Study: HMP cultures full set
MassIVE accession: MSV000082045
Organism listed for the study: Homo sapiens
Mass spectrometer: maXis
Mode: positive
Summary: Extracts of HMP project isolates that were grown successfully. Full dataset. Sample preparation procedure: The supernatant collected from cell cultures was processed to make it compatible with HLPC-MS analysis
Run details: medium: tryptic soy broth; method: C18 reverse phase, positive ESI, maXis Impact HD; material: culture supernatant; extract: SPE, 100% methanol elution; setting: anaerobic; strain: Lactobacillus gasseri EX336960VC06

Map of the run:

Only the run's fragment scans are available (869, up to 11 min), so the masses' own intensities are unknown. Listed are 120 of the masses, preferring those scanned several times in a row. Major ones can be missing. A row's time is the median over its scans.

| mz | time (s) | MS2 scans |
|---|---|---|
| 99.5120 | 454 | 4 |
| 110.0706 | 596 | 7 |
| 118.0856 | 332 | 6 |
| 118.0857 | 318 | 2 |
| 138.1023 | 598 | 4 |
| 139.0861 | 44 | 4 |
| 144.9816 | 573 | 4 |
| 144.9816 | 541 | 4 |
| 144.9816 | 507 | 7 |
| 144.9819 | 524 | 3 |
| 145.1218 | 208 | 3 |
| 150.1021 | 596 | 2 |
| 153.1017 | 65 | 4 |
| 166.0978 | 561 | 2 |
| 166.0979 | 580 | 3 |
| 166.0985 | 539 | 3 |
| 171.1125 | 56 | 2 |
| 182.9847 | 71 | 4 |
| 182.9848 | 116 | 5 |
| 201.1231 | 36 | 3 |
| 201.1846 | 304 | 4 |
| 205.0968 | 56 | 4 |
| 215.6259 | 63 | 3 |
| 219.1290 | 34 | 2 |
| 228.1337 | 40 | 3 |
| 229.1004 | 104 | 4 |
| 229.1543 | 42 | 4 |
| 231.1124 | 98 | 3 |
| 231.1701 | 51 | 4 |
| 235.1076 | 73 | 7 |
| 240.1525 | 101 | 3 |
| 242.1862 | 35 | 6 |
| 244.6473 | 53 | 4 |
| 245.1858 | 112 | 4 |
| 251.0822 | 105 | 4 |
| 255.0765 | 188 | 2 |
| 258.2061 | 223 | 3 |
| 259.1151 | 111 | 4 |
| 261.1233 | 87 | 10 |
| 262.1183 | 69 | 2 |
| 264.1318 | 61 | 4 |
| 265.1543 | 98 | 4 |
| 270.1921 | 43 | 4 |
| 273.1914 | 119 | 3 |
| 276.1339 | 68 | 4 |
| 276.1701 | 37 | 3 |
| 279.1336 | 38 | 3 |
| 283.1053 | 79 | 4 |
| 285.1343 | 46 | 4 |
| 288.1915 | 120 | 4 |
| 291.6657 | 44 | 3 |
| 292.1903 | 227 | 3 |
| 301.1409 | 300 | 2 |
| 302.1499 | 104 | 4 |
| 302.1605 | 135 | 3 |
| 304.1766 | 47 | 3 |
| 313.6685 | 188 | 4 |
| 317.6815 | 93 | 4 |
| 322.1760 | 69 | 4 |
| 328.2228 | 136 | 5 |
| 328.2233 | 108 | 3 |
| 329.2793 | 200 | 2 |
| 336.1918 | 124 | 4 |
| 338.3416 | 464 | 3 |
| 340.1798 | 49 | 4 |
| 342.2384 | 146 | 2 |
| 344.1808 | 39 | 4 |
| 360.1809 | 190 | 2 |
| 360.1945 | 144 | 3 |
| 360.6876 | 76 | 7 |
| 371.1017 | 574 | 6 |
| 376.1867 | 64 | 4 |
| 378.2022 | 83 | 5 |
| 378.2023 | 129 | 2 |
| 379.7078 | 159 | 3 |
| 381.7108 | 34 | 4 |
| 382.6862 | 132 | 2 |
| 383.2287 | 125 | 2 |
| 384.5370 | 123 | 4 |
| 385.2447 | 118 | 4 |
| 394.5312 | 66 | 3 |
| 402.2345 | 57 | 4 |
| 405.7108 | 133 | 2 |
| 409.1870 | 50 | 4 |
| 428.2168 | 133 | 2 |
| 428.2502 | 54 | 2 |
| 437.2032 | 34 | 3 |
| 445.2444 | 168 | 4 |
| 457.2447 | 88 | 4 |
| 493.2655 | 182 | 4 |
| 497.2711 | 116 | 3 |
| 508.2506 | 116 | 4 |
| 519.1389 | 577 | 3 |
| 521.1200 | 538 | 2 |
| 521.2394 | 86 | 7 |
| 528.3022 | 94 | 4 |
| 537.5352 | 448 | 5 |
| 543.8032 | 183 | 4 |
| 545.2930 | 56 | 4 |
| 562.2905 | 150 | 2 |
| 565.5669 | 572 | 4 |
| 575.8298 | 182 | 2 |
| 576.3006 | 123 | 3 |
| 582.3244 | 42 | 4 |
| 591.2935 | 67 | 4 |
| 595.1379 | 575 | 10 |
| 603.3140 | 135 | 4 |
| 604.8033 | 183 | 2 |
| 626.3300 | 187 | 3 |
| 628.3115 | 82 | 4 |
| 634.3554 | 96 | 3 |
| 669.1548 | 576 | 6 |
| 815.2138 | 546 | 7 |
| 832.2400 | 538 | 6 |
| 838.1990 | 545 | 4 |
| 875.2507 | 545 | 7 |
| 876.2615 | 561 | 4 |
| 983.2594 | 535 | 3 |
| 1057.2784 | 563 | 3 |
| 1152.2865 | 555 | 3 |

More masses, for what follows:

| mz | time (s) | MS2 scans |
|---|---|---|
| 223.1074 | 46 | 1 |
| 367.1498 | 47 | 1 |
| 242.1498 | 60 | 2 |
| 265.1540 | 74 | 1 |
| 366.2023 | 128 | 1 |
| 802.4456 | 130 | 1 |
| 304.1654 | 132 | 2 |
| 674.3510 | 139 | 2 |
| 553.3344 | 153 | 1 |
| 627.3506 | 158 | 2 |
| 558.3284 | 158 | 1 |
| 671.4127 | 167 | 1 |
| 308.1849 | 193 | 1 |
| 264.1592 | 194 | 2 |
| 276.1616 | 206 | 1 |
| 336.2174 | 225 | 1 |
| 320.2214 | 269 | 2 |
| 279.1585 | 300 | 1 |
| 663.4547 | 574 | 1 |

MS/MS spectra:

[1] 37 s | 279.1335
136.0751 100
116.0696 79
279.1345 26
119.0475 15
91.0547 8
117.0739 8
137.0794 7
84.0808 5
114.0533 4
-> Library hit: tyrosyl-proline; C14H18N2O4; [M+H]+; C(N)(Cc1ccc(O)cc1)C(=O)N1CCCC1C(=O)O. Class: Organic acids and derivatives / Carboxylic acids and derivatives.
Peaks: 279.1345 C14H19N2O4+ precursor; 136.0751 C8H10NO+ tyrosine immonium; 119.0475 C8H7O+; 116.0696 C5H10NO2+ (*N1CCCC1C(=O)O); 91.0547 C7H7+ benzyl/tropylium; 84.0808 C5H10N+

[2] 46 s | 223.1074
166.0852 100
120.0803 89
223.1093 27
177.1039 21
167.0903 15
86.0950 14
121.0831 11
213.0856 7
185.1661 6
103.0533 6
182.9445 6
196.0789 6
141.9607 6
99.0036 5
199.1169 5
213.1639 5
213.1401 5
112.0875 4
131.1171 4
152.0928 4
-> [M+H]+ of C11H14N2O3; a weak lead is Glycyl-phenylalanine, NCC(=O)NC(Cc1ccccc1)C(=O)O or something close to it. (p = 0.54). Likely class: Carboxylic acids and derivatives. A better scan would help confirm this.
Peaks: 223.1093 C11H15N2O3+ precursor; 166.0852 C9H12NO2+ (C2H3NO lost); 120.0803 C8H10N+; 103.0533 C8H7+; 86.0950 C5H12N+

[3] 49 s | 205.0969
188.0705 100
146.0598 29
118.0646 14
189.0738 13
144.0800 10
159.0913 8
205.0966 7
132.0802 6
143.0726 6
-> Neutral formula C11H12N2O2 ([M+H]+); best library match Tryptophan, SMILES NC(Cc1c[nH]c2ccccc12)C(=O)O. Could also be O=C(O)CNCc1c[nH]c2ccccc12. Belongs to Indoles and derivatives.
Peaks: 205.0966 C11H13N2O2+ precursor; 188.0705 C11H10NO2+ (NH3 lost); 159.0913 C10H11N2+ (CH2O2 lost); 146.0598 C9H8NO+ (C2H5NO lost); 144.0800 C10H10N+ (CH3NO2 lost); 132.0802 C9H10N+ (C2H3NO2 lost); 118.0646 C8H8N+ (C3H5NO2 lost)

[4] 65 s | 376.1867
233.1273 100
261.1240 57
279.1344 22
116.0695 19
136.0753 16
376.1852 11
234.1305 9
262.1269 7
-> [M+H]+ of C19H25N3O5; probably Pro-Tyr-Pro, O=C(NC(Cc1ccc(O)cc1)C(=O)N1CCCC1C(=O)O)C1CCCN1 or a near isomer. (p = 0.74).
Peaks: 376.1852 C19H26N3O5+ precursor; 279.1344 C14H19N2O4+ (C5H7NO lost); 261.1240 C14H17N2O3+; 233.1273 C13H17N2O2+; 136.0753 C8H10NO+; 116.0695 C5H10NO2+

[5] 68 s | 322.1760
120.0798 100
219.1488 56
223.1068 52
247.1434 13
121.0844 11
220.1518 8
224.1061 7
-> [M+H]+ of C16H23N3O4; probably Val-Phe-Gly, CC(C)C(N)C(=O)NC(Cc1ccccc1)C(=O)NCC(=O)O or a near isomer. (p = 0.79). Likely class: Polypeptides.
Peaks: 247.1434 C14H19N2O2+ (C2H5NO2 lost); 224.1061 C15H14NO+; 223.1068 C11H15N2O3+ (C5H9NO lost); 219.1488 C13H19N2O+; 120.0798 C8H10N+

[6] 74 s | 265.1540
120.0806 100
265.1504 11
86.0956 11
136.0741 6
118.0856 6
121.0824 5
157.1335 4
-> [M+H]+ of C14H20N2O3; probably Phenylalanylvaline, CC(C)C(NC(=O)C(N)Cc1ccccc1)C(=O)O or a near isomer. (p = 0.89). Likely class: Carboxylic acids and derivatives.
Peaks: 157.1335 C8H17N2O+; 136.0741 C8H10NO+; 120.0806 C8H10N+; 118.0856 C5H12NO2+; 86.0956 C5H12N+

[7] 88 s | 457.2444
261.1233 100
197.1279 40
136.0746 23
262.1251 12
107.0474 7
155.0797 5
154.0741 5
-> [M+H]+ of C24H32N4O5; a weak lead is Mabetailiamide, CC(C)C1NC(=O)C2CCCN2C(=O)C(Cc2ccc(O)cc2)NC(=O)C2CCCN2C1=O or something close to it. (p = 0.60). Likely class: Carboxylic acids and derivatives.
Peaks: 261.1233 C14H17N2O3+; 197.1279 C10H17N2O2+; 136.0746 C8H10NO+

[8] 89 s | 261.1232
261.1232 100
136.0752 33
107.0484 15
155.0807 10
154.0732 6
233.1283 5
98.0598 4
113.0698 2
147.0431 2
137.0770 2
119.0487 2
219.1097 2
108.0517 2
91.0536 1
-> Tentative: cyclo(tyrosyl-prolyl) (C14H16N2O3, [M+H]+), O=C1C(Cc2ccc(O)cc2)N=C(O)C2CCCN12, or a close isomer. (Organic acids and derivatives / Carboxylic acids and derivatives).
Peaks: 261.1232 C14H17N2O3+ precursor; 233.1283 C13H17N2O2+ (CO lost); 155.0807 C7H11N2O2+; 154.0732 C7H10N2O2+•; 147.0431 C9H7O2+; 136.0752 C8H10NO+; 119.0487 C8H7O+; 113.0698 C5H9N2O+; 107.0484 C7H7O+; 98.0598 C5H8NO+; 91.0536 C7H7+

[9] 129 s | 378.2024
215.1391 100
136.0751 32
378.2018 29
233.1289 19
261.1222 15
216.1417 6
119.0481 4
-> [M+H]+ of C19H27N3O5; probably Tyr-Pro-Val, CC(C)C(NC(=O)C1CCCN1C(=O)C(N)Cc1ccc(O)cc1)C(=O)O or a near isomer. (p = 0.73). Likely class: Carboxylic acids and derivatives.
Peaks: 378.2018 C19H28N3O5+ precursor; 261.1222 C14H17N2O3+; 233.1289 C13H17N2O2+; 215.1391 C10H19N2O3+; 136.0751 C8H10NO+; 119.0481 C8H7O+

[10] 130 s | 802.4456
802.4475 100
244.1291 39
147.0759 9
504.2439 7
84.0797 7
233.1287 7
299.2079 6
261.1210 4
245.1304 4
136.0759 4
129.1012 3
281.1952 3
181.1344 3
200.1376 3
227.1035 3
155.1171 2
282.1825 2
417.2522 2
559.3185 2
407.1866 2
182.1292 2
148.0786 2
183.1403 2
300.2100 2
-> [M+H]+ of C38H59N9O10; a weak lead is CC(NC(=O)C(N)CCCCN)C(=O)NC(C(=O)N1CCCC1C(=O)NC(Cc1ccc(O)cc1)C(=O)N1CCCC1C(=O)NC(CCC(N)=O)C(=O)O)C(C)C or something close to it. (p = 0.55). Likely class: Carboxylic acids and derivatives.
Peaks: 802.4475 C38H60N9O10+ precursor; 299.2079 C14H27N4O3+; 233.1287 C13H17N2O2+; 182.1292 C9H16N3O+; 181.1344 C10H17N2O+; 155.1171 C8H15N2O+; 147.0759 C5H11N2O3+; 136.0759 C8H10NO+; 129.1012 C6H13N2O+; 84.0797 C5H10N+

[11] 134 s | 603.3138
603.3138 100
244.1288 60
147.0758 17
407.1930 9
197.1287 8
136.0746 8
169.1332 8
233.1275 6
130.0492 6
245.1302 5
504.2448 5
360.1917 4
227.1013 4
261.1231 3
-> [M+H]+ of C29H42N6O8; probably CC(C)C(N)C(=O)N1CCCC1C(=O)NC(Cc1ccc(O)cc1)C(=O)N1CCCC1C(=O)NC(CCC(N)=O)C(=O)O or a near isomer. (p = 0.78). Likely class: Polypeptides.
Peaks: 603.3138 C29H43N6O8+ precursor; 504.2448 C24H34N5O7+ (C5H9NO lost); 360.1917 C19H26N3O4+; 261.1231 C14H17N2O3+; 244.1288 C10H18N3O4+; 233.1275 C13H17N2O2+; 227.1013 C10H15N2O4+; 197.1287 C10H17N2O2+; 169.1332 C9H17N2O+; 147.0758 C5H11N2O3+; 136.0746 C8H10NO+; 130.0492 C5H8NO3+

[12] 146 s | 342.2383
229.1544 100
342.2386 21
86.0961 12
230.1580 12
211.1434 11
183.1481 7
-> Neutral formula C17H31N3O4 ([M+H]+); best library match diprotin A, SMILES CCC(C)C(N)C(=O)N1CCCC1C(=O)NC(C(=O)O)C(C)CC. Stereochemistry is not determined.
Peaks: 342.2386 C17H32N3O4+ precursor; 229.1544 C11H21N2O3+; 211.1434 C11H19N2O2+; 183.1481 C10H19N2O+; 86.0961 C5H12N+

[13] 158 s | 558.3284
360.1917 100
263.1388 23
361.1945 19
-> [M+H]+ of C29H43N5O6; probably CC(C)C(N)C(=O)NC(C(=O)N1CCCC1C(=O)N1CCCC1C(=O)NC(Cc1ccccc1)C(=O)O)C(C)C or a near isomer. (p = 0.78).
Peaks: 360.1917 C19H26N3O4+; 263.1388 C14H19N2O3+

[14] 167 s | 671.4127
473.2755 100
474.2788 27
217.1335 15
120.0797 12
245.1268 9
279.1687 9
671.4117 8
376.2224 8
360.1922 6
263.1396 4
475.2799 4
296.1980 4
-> [M+H]+ of C35H54N6O7; a weak lead is CC(C)CC(NC(=O)C(Cc1ccccc1)NC(=O)C1CCCN1C(=O)C1CCCN1C(=O)C(NC(=O)C(N)C(C)C)C(C)C)C(=O)O or something close to it. (p = 0.58). Likely class: Polypeptides.
Peaks: 671.4117 C35H55N6O7+ precursor; 473.2755 C25H37N4O5+; 376.2224 C20H30N3O4+; 279.1687 C15H23N2O3+; 263.1396 C14H19N2O3+; 245.1268 C14H17N2O2+; 217.1335 C13H17N2O+; 120.0797 C8H10N+

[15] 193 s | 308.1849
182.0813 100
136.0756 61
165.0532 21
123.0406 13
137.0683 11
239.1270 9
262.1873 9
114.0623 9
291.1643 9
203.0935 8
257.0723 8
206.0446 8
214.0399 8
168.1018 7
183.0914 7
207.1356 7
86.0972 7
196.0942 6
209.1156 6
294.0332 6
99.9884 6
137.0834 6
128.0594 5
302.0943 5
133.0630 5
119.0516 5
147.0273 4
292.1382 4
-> [M+H]+ of C17H25NO4; probably Tyr-C8:0, CCCCCCCC(=O)NC(Cc1ccc(O)cc1)C(=O)O or a near isomer. (p = 0.75). Likely class: Carboxylic acids and derivatives.
Candidates for C17H25NO4 [M+H]+, with the chance of each: Tyr-C8:0, CCCCCCCC(=O)NC(Cc1ccc(O)cc1)C(=O)O, p=0.43; CCCCCCCC(=O)NC(Cc1cccc(O)c1)C(=O)O (in silico), p=0.03; not listed, p=0.54
Peaks: 239.1270 C13H19O4+ (C4H7N lost); 209.1156 C12H17O3+ (C5H9NO lost); 182.0813 C9H12NO3+; 168.1018 C9H14NO2+; 165.0532 C9H9O3+; 136.0756 C8H10NO+; 86.0972 C5H12N+

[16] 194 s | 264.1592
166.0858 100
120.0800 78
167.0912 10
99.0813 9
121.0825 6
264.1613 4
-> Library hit: Phe-C6:0; C15H21NO3; [M+H]+; CCCCCC(=O)NC(Cc1ccccc1)C(=O)O. No standard was run, so an isomer is possible.
Peaks: 264.1613 C15H22NO3+ precursor; 166.0858 C9H12NO2+ (*NC(Cc1ccccc1)C(=O)O); 120.0800 C8H10N+ phenylalanine immonium; 99.0813 C6H11O+ (*C(=O)CCCCC)

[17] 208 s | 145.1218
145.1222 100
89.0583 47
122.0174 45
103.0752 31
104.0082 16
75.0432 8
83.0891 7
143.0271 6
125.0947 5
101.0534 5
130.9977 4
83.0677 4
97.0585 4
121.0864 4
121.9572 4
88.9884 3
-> Tentatively octanoate, CCCCCCCC(=O)O (C8H16O2, [M+H]+). (p = 0.53).
Candidates for C8H16O2 [M+H]+, with the chance of each: octanoate, CCCCCCCC(=O)O, p=0.53; Methyl heptanoate, CCCCCCC(=O)OC, p=0.07; 6-Methylheptanoic acid, CC(C)CCCCC(=O)O, p=0.05; 2-Methylheptanoic acid, CCCCCC(C)C(=O)O, p=0.05; not listed, p=0.30
Peaks: 145.1222 C8H17O2+ precursor; 103.0752 C5H11O2+ (C3H6 lost); 75.0432 C3H7O2+ (C5H10 lost)

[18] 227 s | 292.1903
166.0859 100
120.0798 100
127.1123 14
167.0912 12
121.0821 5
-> Putatively Phe-C8:0 (C17H25NO3, [M+H]+): CCCCCCCC(=O)NC(Cc1ccccc1)C(=O)O.
Peaks: 166.0859 C9H12NO2+ (*NC(Cc1ccccc1)C(=O)O); 127.1123 C8H15O+ (*C(=O)CCCCCCC); 120.0798 C8H10N+ phenylalanine immonium

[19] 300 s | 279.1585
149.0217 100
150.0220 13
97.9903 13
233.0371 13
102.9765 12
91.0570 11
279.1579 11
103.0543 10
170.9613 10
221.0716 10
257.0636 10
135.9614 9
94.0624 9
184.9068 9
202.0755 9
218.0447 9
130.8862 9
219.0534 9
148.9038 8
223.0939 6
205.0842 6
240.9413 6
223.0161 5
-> [M+H]+ of C16H22O4; a weak lead is Dibutyl phthalate, CCCCOC(=O)c1ccccc1C(=O)OCCCC or something close to it. (p = 0.60). Likely class: Benzene and substituted derivatives.
Candidates for C16H22O4 [M+H]+, with the chance of each: Dibutyl phthalate, CCCCOC(=O)c1ccccc1C(=O)OCCCC, p=0.19; Butyl isobutyl phthalate, CCCCOC(=O)c1ccccc1C(=O)OCC(C)C, p=0.07; not listed, p=0.74
Peaks: 279.1579 C16H23O4+ precursor; 205.0842 C12H13O3+ (C4H10O lost); 149.0217 C8H5O3+; 103.0543 C8H7+

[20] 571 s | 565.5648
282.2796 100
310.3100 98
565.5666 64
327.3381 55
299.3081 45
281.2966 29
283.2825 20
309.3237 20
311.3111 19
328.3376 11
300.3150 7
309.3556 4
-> [M+H]+ of C36H72N2O2; probably N-[2-(hexadecanoylamino)ethyl]octadecanamide, CCCCCCCCCCCCCCCCCC(=O)NCCNC(=O)CCCCCCCCCCCCCCC or a near isomer. (p = 0.73). Likely class: Fatty Acyls. A better scan would help confirm this.
Peaks: 565.5666 C36H73N2O2+ precursor; 327.3381 C20H43N2O+; 310.3100 C20H40NO+; 309.3237 C20H41N2+; 282.2796 C18H36NO+

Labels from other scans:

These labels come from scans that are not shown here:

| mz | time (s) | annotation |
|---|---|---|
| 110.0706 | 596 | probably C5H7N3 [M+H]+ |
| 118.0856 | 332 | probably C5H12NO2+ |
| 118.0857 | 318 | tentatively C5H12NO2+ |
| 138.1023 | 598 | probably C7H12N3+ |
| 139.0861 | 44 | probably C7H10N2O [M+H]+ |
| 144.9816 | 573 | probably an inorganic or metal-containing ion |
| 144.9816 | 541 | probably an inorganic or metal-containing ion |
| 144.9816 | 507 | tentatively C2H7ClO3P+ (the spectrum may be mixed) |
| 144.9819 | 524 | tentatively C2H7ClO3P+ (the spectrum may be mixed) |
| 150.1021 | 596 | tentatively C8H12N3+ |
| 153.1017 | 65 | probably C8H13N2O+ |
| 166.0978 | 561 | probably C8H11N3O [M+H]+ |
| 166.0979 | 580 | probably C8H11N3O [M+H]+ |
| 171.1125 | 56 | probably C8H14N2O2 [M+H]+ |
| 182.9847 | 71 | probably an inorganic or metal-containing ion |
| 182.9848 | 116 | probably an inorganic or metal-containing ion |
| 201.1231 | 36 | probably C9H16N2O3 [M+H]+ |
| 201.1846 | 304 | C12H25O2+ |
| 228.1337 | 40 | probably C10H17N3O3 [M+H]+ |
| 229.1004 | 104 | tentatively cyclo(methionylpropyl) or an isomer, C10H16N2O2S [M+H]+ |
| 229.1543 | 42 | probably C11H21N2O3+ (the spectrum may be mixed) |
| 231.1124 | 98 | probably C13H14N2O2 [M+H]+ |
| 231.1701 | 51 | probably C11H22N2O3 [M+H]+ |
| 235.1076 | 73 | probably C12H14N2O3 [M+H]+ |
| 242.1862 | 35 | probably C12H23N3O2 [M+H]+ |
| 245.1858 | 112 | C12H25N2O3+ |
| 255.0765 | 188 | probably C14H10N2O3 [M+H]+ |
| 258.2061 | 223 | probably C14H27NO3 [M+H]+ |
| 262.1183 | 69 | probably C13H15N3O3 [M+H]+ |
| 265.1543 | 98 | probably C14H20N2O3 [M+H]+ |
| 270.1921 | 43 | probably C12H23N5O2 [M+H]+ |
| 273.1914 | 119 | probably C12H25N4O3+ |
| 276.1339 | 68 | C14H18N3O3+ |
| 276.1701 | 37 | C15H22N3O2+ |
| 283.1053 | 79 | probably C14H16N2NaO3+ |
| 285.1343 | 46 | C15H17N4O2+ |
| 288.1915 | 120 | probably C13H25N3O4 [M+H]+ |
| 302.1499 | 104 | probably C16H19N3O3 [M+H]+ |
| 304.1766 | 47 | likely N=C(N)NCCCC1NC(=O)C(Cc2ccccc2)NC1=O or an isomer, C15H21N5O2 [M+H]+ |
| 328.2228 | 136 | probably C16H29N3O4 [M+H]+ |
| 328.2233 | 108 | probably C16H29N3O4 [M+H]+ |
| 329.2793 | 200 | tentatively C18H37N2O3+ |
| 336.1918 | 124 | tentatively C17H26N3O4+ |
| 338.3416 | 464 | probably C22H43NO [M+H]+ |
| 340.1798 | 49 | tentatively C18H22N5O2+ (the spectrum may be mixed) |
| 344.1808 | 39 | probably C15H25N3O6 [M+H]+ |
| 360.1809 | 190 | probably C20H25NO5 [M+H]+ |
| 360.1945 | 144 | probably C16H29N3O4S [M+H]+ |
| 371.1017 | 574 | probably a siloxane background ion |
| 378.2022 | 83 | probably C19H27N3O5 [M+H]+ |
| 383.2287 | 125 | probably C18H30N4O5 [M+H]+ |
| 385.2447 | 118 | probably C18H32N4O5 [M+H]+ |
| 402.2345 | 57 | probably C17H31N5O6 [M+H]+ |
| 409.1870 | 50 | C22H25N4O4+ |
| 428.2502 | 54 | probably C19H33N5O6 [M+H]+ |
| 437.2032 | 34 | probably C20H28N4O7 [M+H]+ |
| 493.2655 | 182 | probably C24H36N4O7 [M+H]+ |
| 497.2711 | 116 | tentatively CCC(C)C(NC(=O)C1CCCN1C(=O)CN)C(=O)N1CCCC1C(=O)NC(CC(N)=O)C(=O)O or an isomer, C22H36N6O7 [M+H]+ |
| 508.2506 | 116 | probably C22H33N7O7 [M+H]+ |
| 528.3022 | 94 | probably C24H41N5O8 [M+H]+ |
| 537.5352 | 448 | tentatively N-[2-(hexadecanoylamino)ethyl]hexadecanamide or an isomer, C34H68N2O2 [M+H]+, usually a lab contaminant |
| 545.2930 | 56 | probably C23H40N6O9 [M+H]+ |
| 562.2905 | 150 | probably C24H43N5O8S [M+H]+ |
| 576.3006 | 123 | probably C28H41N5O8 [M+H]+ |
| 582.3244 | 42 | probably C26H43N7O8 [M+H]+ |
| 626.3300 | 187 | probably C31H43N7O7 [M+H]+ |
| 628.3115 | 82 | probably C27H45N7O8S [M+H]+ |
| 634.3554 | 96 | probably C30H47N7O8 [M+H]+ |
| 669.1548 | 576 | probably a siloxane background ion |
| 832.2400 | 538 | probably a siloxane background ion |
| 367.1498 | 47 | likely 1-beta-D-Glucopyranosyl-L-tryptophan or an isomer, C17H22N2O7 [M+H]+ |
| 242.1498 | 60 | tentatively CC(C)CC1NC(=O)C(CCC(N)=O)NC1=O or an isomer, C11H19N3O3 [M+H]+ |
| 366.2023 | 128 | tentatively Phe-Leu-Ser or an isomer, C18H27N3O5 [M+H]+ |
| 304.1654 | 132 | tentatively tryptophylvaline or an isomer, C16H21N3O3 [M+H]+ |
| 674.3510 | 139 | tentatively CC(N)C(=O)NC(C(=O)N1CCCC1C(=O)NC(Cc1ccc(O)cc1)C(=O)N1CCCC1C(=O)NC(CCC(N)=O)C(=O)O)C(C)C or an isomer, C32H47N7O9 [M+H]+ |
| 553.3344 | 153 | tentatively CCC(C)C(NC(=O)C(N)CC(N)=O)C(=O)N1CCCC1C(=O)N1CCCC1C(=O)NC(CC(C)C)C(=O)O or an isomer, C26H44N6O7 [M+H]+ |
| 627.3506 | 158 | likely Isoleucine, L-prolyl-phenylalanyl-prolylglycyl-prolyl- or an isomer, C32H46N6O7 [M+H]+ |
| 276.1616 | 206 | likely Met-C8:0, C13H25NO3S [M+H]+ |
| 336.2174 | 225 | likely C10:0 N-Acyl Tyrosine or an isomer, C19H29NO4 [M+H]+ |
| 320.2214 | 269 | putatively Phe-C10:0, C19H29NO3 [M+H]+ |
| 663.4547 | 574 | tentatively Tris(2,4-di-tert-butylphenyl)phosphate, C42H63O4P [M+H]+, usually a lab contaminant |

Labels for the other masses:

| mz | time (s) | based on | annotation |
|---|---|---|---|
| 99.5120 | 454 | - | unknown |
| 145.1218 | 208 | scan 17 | tentatively octanoate, C8H16O2 [M+H]+ |
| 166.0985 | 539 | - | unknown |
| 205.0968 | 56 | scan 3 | putatively Tryptophan or an isomer, C11H12N2O2 [M+H]+ |
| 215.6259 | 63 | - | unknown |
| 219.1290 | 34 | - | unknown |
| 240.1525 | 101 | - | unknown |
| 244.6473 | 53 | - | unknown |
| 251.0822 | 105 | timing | probably [M+Na]+ of the molecule that gives 229.1004 (tentatively cyclo(methionylpropyl) or an isomer) |
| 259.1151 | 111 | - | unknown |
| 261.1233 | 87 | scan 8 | tentatively cyclo(tyrosyl-prolyl) or an isomer, C14H16N2O3 [M+H]+ |
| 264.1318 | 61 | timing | probably [M+Na]+ of the molecule that gives 242.1498 (tentatively CC(C)CC1NC(=O)C(CCC(N)=O)NC1=O or an isomer) |
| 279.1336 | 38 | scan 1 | putatively tyrosyl-proline, C14H18N2O4 [M+H]+ |
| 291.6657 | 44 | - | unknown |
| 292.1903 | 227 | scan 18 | putatively Phe-C8:0, C17H25NO3 [M+H]+ |
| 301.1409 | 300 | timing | probably [M+Na]+ of the molecule that gives 279.1585 (tentatively Dibutyl phthalate or an isomer), usually a lab contaminant |
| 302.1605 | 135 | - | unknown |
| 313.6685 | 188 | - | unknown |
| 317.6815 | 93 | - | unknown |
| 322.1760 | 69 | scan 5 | likely Val-Phe-Gly or an isomer, C16H23N3O4 [M+H]+ |
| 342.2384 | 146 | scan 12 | putatively diprotin A or an isomer, C17H31N3O4 [M+H]+ |
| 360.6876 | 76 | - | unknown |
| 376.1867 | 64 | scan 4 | likely Pro-Tyr-Pro or an isomer, C19H25N3O5 [M+H]+ |
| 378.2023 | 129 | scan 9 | likely Tyr-Pro-Val or an isomer, C19H27N3O5 [M+H]+ |
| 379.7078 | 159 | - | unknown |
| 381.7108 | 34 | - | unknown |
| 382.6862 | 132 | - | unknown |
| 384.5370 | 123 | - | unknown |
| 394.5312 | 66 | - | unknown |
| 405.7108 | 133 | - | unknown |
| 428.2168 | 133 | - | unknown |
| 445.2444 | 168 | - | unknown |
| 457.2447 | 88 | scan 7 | tentatively Mabetailiamide or an isomer, C24H32N4O5 [M+H]+ |
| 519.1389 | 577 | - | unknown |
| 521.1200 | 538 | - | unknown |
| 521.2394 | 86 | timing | probably [2M+H]+ of the molecule that gives 261.1233 (tentatively cyclo(tyrosyl-prolyl) or an isomer) |
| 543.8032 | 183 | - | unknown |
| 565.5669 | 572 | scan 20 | likely N-[2-(hexadecanoylamino)ethyl]octadecanamide or an isomer, C36H72N2O2 [M+H]+, usually a lab contaminant |
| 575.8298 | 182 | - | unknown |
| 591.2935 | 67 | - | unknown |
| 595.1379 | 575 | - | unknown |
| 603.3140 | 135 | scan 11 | likely CC(C)C(N)C(=O)N1CCCC1C(=O)NC(Cc1ccc(O)cc1)C(=O)N1CCCC1C(=O)NC(CCC(N)=O)C(=O)O or an isomer, C29H42N6O8 [M+H]+ |
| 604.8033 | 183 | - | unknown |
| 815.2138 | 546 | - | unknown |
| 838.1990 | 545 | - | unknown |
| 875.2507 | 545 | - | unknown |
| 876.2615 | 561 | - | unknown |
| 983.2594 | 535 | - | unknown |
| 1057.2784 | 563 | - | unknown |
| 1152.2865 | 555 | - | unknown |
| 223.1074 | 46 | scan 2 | tentatively Glycyl-phenylalanine or an isomer, C11H14N2O3 [M+H]+ |
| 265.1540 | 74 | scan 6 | likely Phenylalanylvaline or an isomer, C14H20N2O3 [M+H]+ |
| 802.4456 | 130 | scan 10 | tentatively CC(NC(=O)C(N)CCCCN)C(=O)NC(C(=O)N1CCCC1C(=O)NC(Cc1ccc(O)cc1)C(=O)N1CCCC1C(=O)NC(CCC(N)=O)C(=O)O)C(C)C or an isomer, C38H59N9O10 [M+H]+ |
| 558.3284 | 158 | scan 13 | likely CC(C)C(N)C(=O)NC(C(=O)N1CCCC1C(=O)N1CCCC1C(=O)NC(Cc1ccccc1)C(=O)O)C(C)C or an isomer, C29H43N5O6 [M+H]+ |
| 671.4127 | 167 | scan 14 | tentatively CC(C)CC(NC(=O)C(Cc1ccccc1)NC(=O)C1CCCN1C(=O)C1CCCN1C(=O)C(NC(=O)C(N)C(C)C)C(C)C)C(=O)O or an isomer, C35H54N6O7 [M+H]+ |
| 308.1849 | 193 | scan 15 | likely Tyr-C8:0 or an isomer, C17H25NO4 [M+H]+ |
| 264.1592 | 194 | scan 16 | putatively Phe-C6:0, C15H21NO3 [M+H]+ |
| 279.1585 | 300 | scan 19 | tentatively Dibutyl phthalate or an isomer, C16H22O4 [M+H]+, usually a lab contaminant |

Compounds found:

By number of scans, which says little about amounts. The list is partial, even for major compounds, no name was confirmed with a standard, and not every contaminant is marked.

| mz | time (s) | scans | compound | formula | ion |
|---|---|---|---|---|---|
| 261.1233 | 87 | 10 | tentatively cyclo(tyrosyl-prolyl) or an isomer | C14H16N2O3 | [M+H]+ |
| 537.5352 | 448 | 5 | tentatively N-[2-(hexadecanoylamino)ethyl]hexadecanamide or an isomer, usually a lab contaminant | C34H68N2O2 | [M+H]+ |
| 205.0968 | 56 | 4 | putatively Tryptophan or an isomer | C11H12N2O2 | [M+H]+ |
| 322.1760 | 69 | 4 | likely Val-Phe-Gly or an isomer | C16H23N3O4 | [M+H]+ |
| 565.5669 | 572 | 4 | likely N-[2-(hexadecanoylamino)ethyl]octadecanamide or an isomer, usually a lab contaminant | C36H72N2O2 | [M+H]+ |
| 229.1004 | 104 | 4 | tentatively cyclo(methionylpropyl) or an isomer | C10H16N2O2S | [M+H]+ |
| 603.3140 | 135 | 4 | likely CC(C)C(N)C(=O)N1CCCC1C(=O)NC(Cc1ccc(O)cc1)C(=O)N1CCCC1C(=O)NC(CCC(N)=O)C(=O)O or an isomer | C29H42N6O8 | [M+H]+ |
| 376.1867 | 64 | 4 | likely Pro-Tyr-Pro or an isomer | C19H25N3O5 | [M+H]+ |
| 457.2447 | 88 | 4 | tentatively Mabetailiamide or an isomer | C24H32N4O5 | [M+H]+ |
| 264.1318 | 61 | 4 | tentatively CC(C)CC1NC(=O)C(CCC(N)=O)NC1=O or an isomer | C11H19N3O3 | probably [M+Na]+ |
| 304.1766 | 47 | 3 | likely N=C(N)NCCCC1NC(=O)C(Cc2ccccc2)NC1=O or an isomer | C15H21N5O2 | [M+H]+ |
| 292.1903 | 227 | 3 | putatively Phe-C8:0 | C17H25NO3 | [M+H]+ |
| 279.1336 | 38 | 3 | putatively tyrosyl-proline | C14H18N2O4 | [M+H]+ |
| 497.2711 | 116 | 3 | tentatively CCC(C)C(NC(=O)C1CCCN1C(=O)CN)C(=O)N1CCCC1C(=O)NC(CC(N)=O)C(=O)O or an isomer | C22H36N6O7 | [M+H]+ |
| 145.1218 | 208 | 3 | tentatively octanoate | C8H16O2 | [M+H]+ |
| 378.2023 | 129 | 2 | likely Tyr-Pro-Val or an isomer | C19H27N3O5 | [M+H]+ |
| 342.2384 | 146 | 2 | putatively diprotin A or an isomer | C17H31N3O4 | [M+H]+ |
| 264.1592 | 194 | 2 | putatively Phe-C6:0 | C15H21NO3 | [M+H]+ |
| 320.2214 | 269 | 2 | putatively Phe-C10:0 | C19H29NO3 | [M+H]+ |
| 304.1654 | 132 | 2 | tentatively tryptophylvaline or an isomer | C16H21N3O3 | [M+H]+ |
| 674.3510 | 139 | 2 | tentatively CC(N)C(=O)NC(C(=O)N1CCCC1C(=O)NC(Cc1ccc(O)cc1)C(=O)N1CCCC1C(=O)NC(CCC(N)=O)C(=O)O)C(C)C or an isomer | C32H47N7O9 | [M+H]+ |
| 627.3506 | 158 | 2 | likely Isoleucine, L-prolyl-phenylalanyl-prolylglycyl-prolyl- or an isomer | C32H46N6O7 | [M+H]+ |
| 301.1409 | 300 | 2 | tentatively Dibutyl phthalate or an isomer, usually a lab contaminant | C16H22O4 | probably [M+Na]+ |
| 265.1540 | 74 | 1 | likely Phenylalanylvaline or an isomer | C14H20N2O3 | [M+H]+ |
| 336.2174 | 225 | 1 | likely C10:0 N-Acyl Tyrosine or an isomer | C19H29NO4 | [M+H]+ |
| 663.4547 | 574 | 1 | tentatively Tris(2,4-di-tert-butylphenyl)phosphate, usually a lab contaminant | C42H63O4P | [M+H]+ |
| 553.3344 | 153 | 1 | tentatively CCC(C)C(NC(=O)C(N)CC(N)=O)C(=O)N1CCCC1C(=O)N1CCCC1C(=O)NC(CC(C)C)C(=O)O or an isomer | C26H44N6O7 | [M+H]+ |
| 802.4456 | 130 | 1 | tentatively CC(NC(=O)C(N)CCCCN)C(=O)NC(C(=O)N1CCCC1C(=O)NC(Cc1ccc(O)cc1)C(=O)N1CCCC1C(=O)NC(CCC(N)=O)C(=O)O)C(C)C or an isomer | C38H59N9O10 | [M+H]+ |
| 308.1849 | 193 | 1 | likely Tyr-C8:0 or an isomer | C17H25NO4 | [M+H]+ |
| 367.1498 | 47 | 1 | likely 1-beta-D-Glucopyranosyl-L-tryptophan or an isomer | C17H22N2O7 | [M+H]+ |
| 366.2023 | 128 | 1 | tentatively Phe-Leu-Ser or an isomer | C18H27N3O5 | [M+H]+ |
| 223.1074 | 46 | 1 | tentatively Glycyl-phenylalanine or an isomer | C11H14N2O3 | [M+H]+ |
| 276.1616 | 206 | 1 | likely Met-C8:0 | C13H25NO3S | [M+H]+ |
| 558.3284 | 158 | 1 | likely CC(C)C(N)C(=O)NC(C(=O)N1CCCC1C(=O)N1CCCC1C(=O)NC(Cc1ccccc1)C(=O)O)C(C)C or an isomer | C29H43N5O6 | [M+H]+ |
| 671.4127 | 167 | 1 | tentatively CC(C)CC(NC(=O)C(Cc1ccccc1)NC(=O)C1CCCN1C(=O)C1CCCN1C(=O)C(NC(=O)C(N)C(C)C)C(C)C)C(=O)O or an isomer | C35H54N6O7 | [M+H]+ |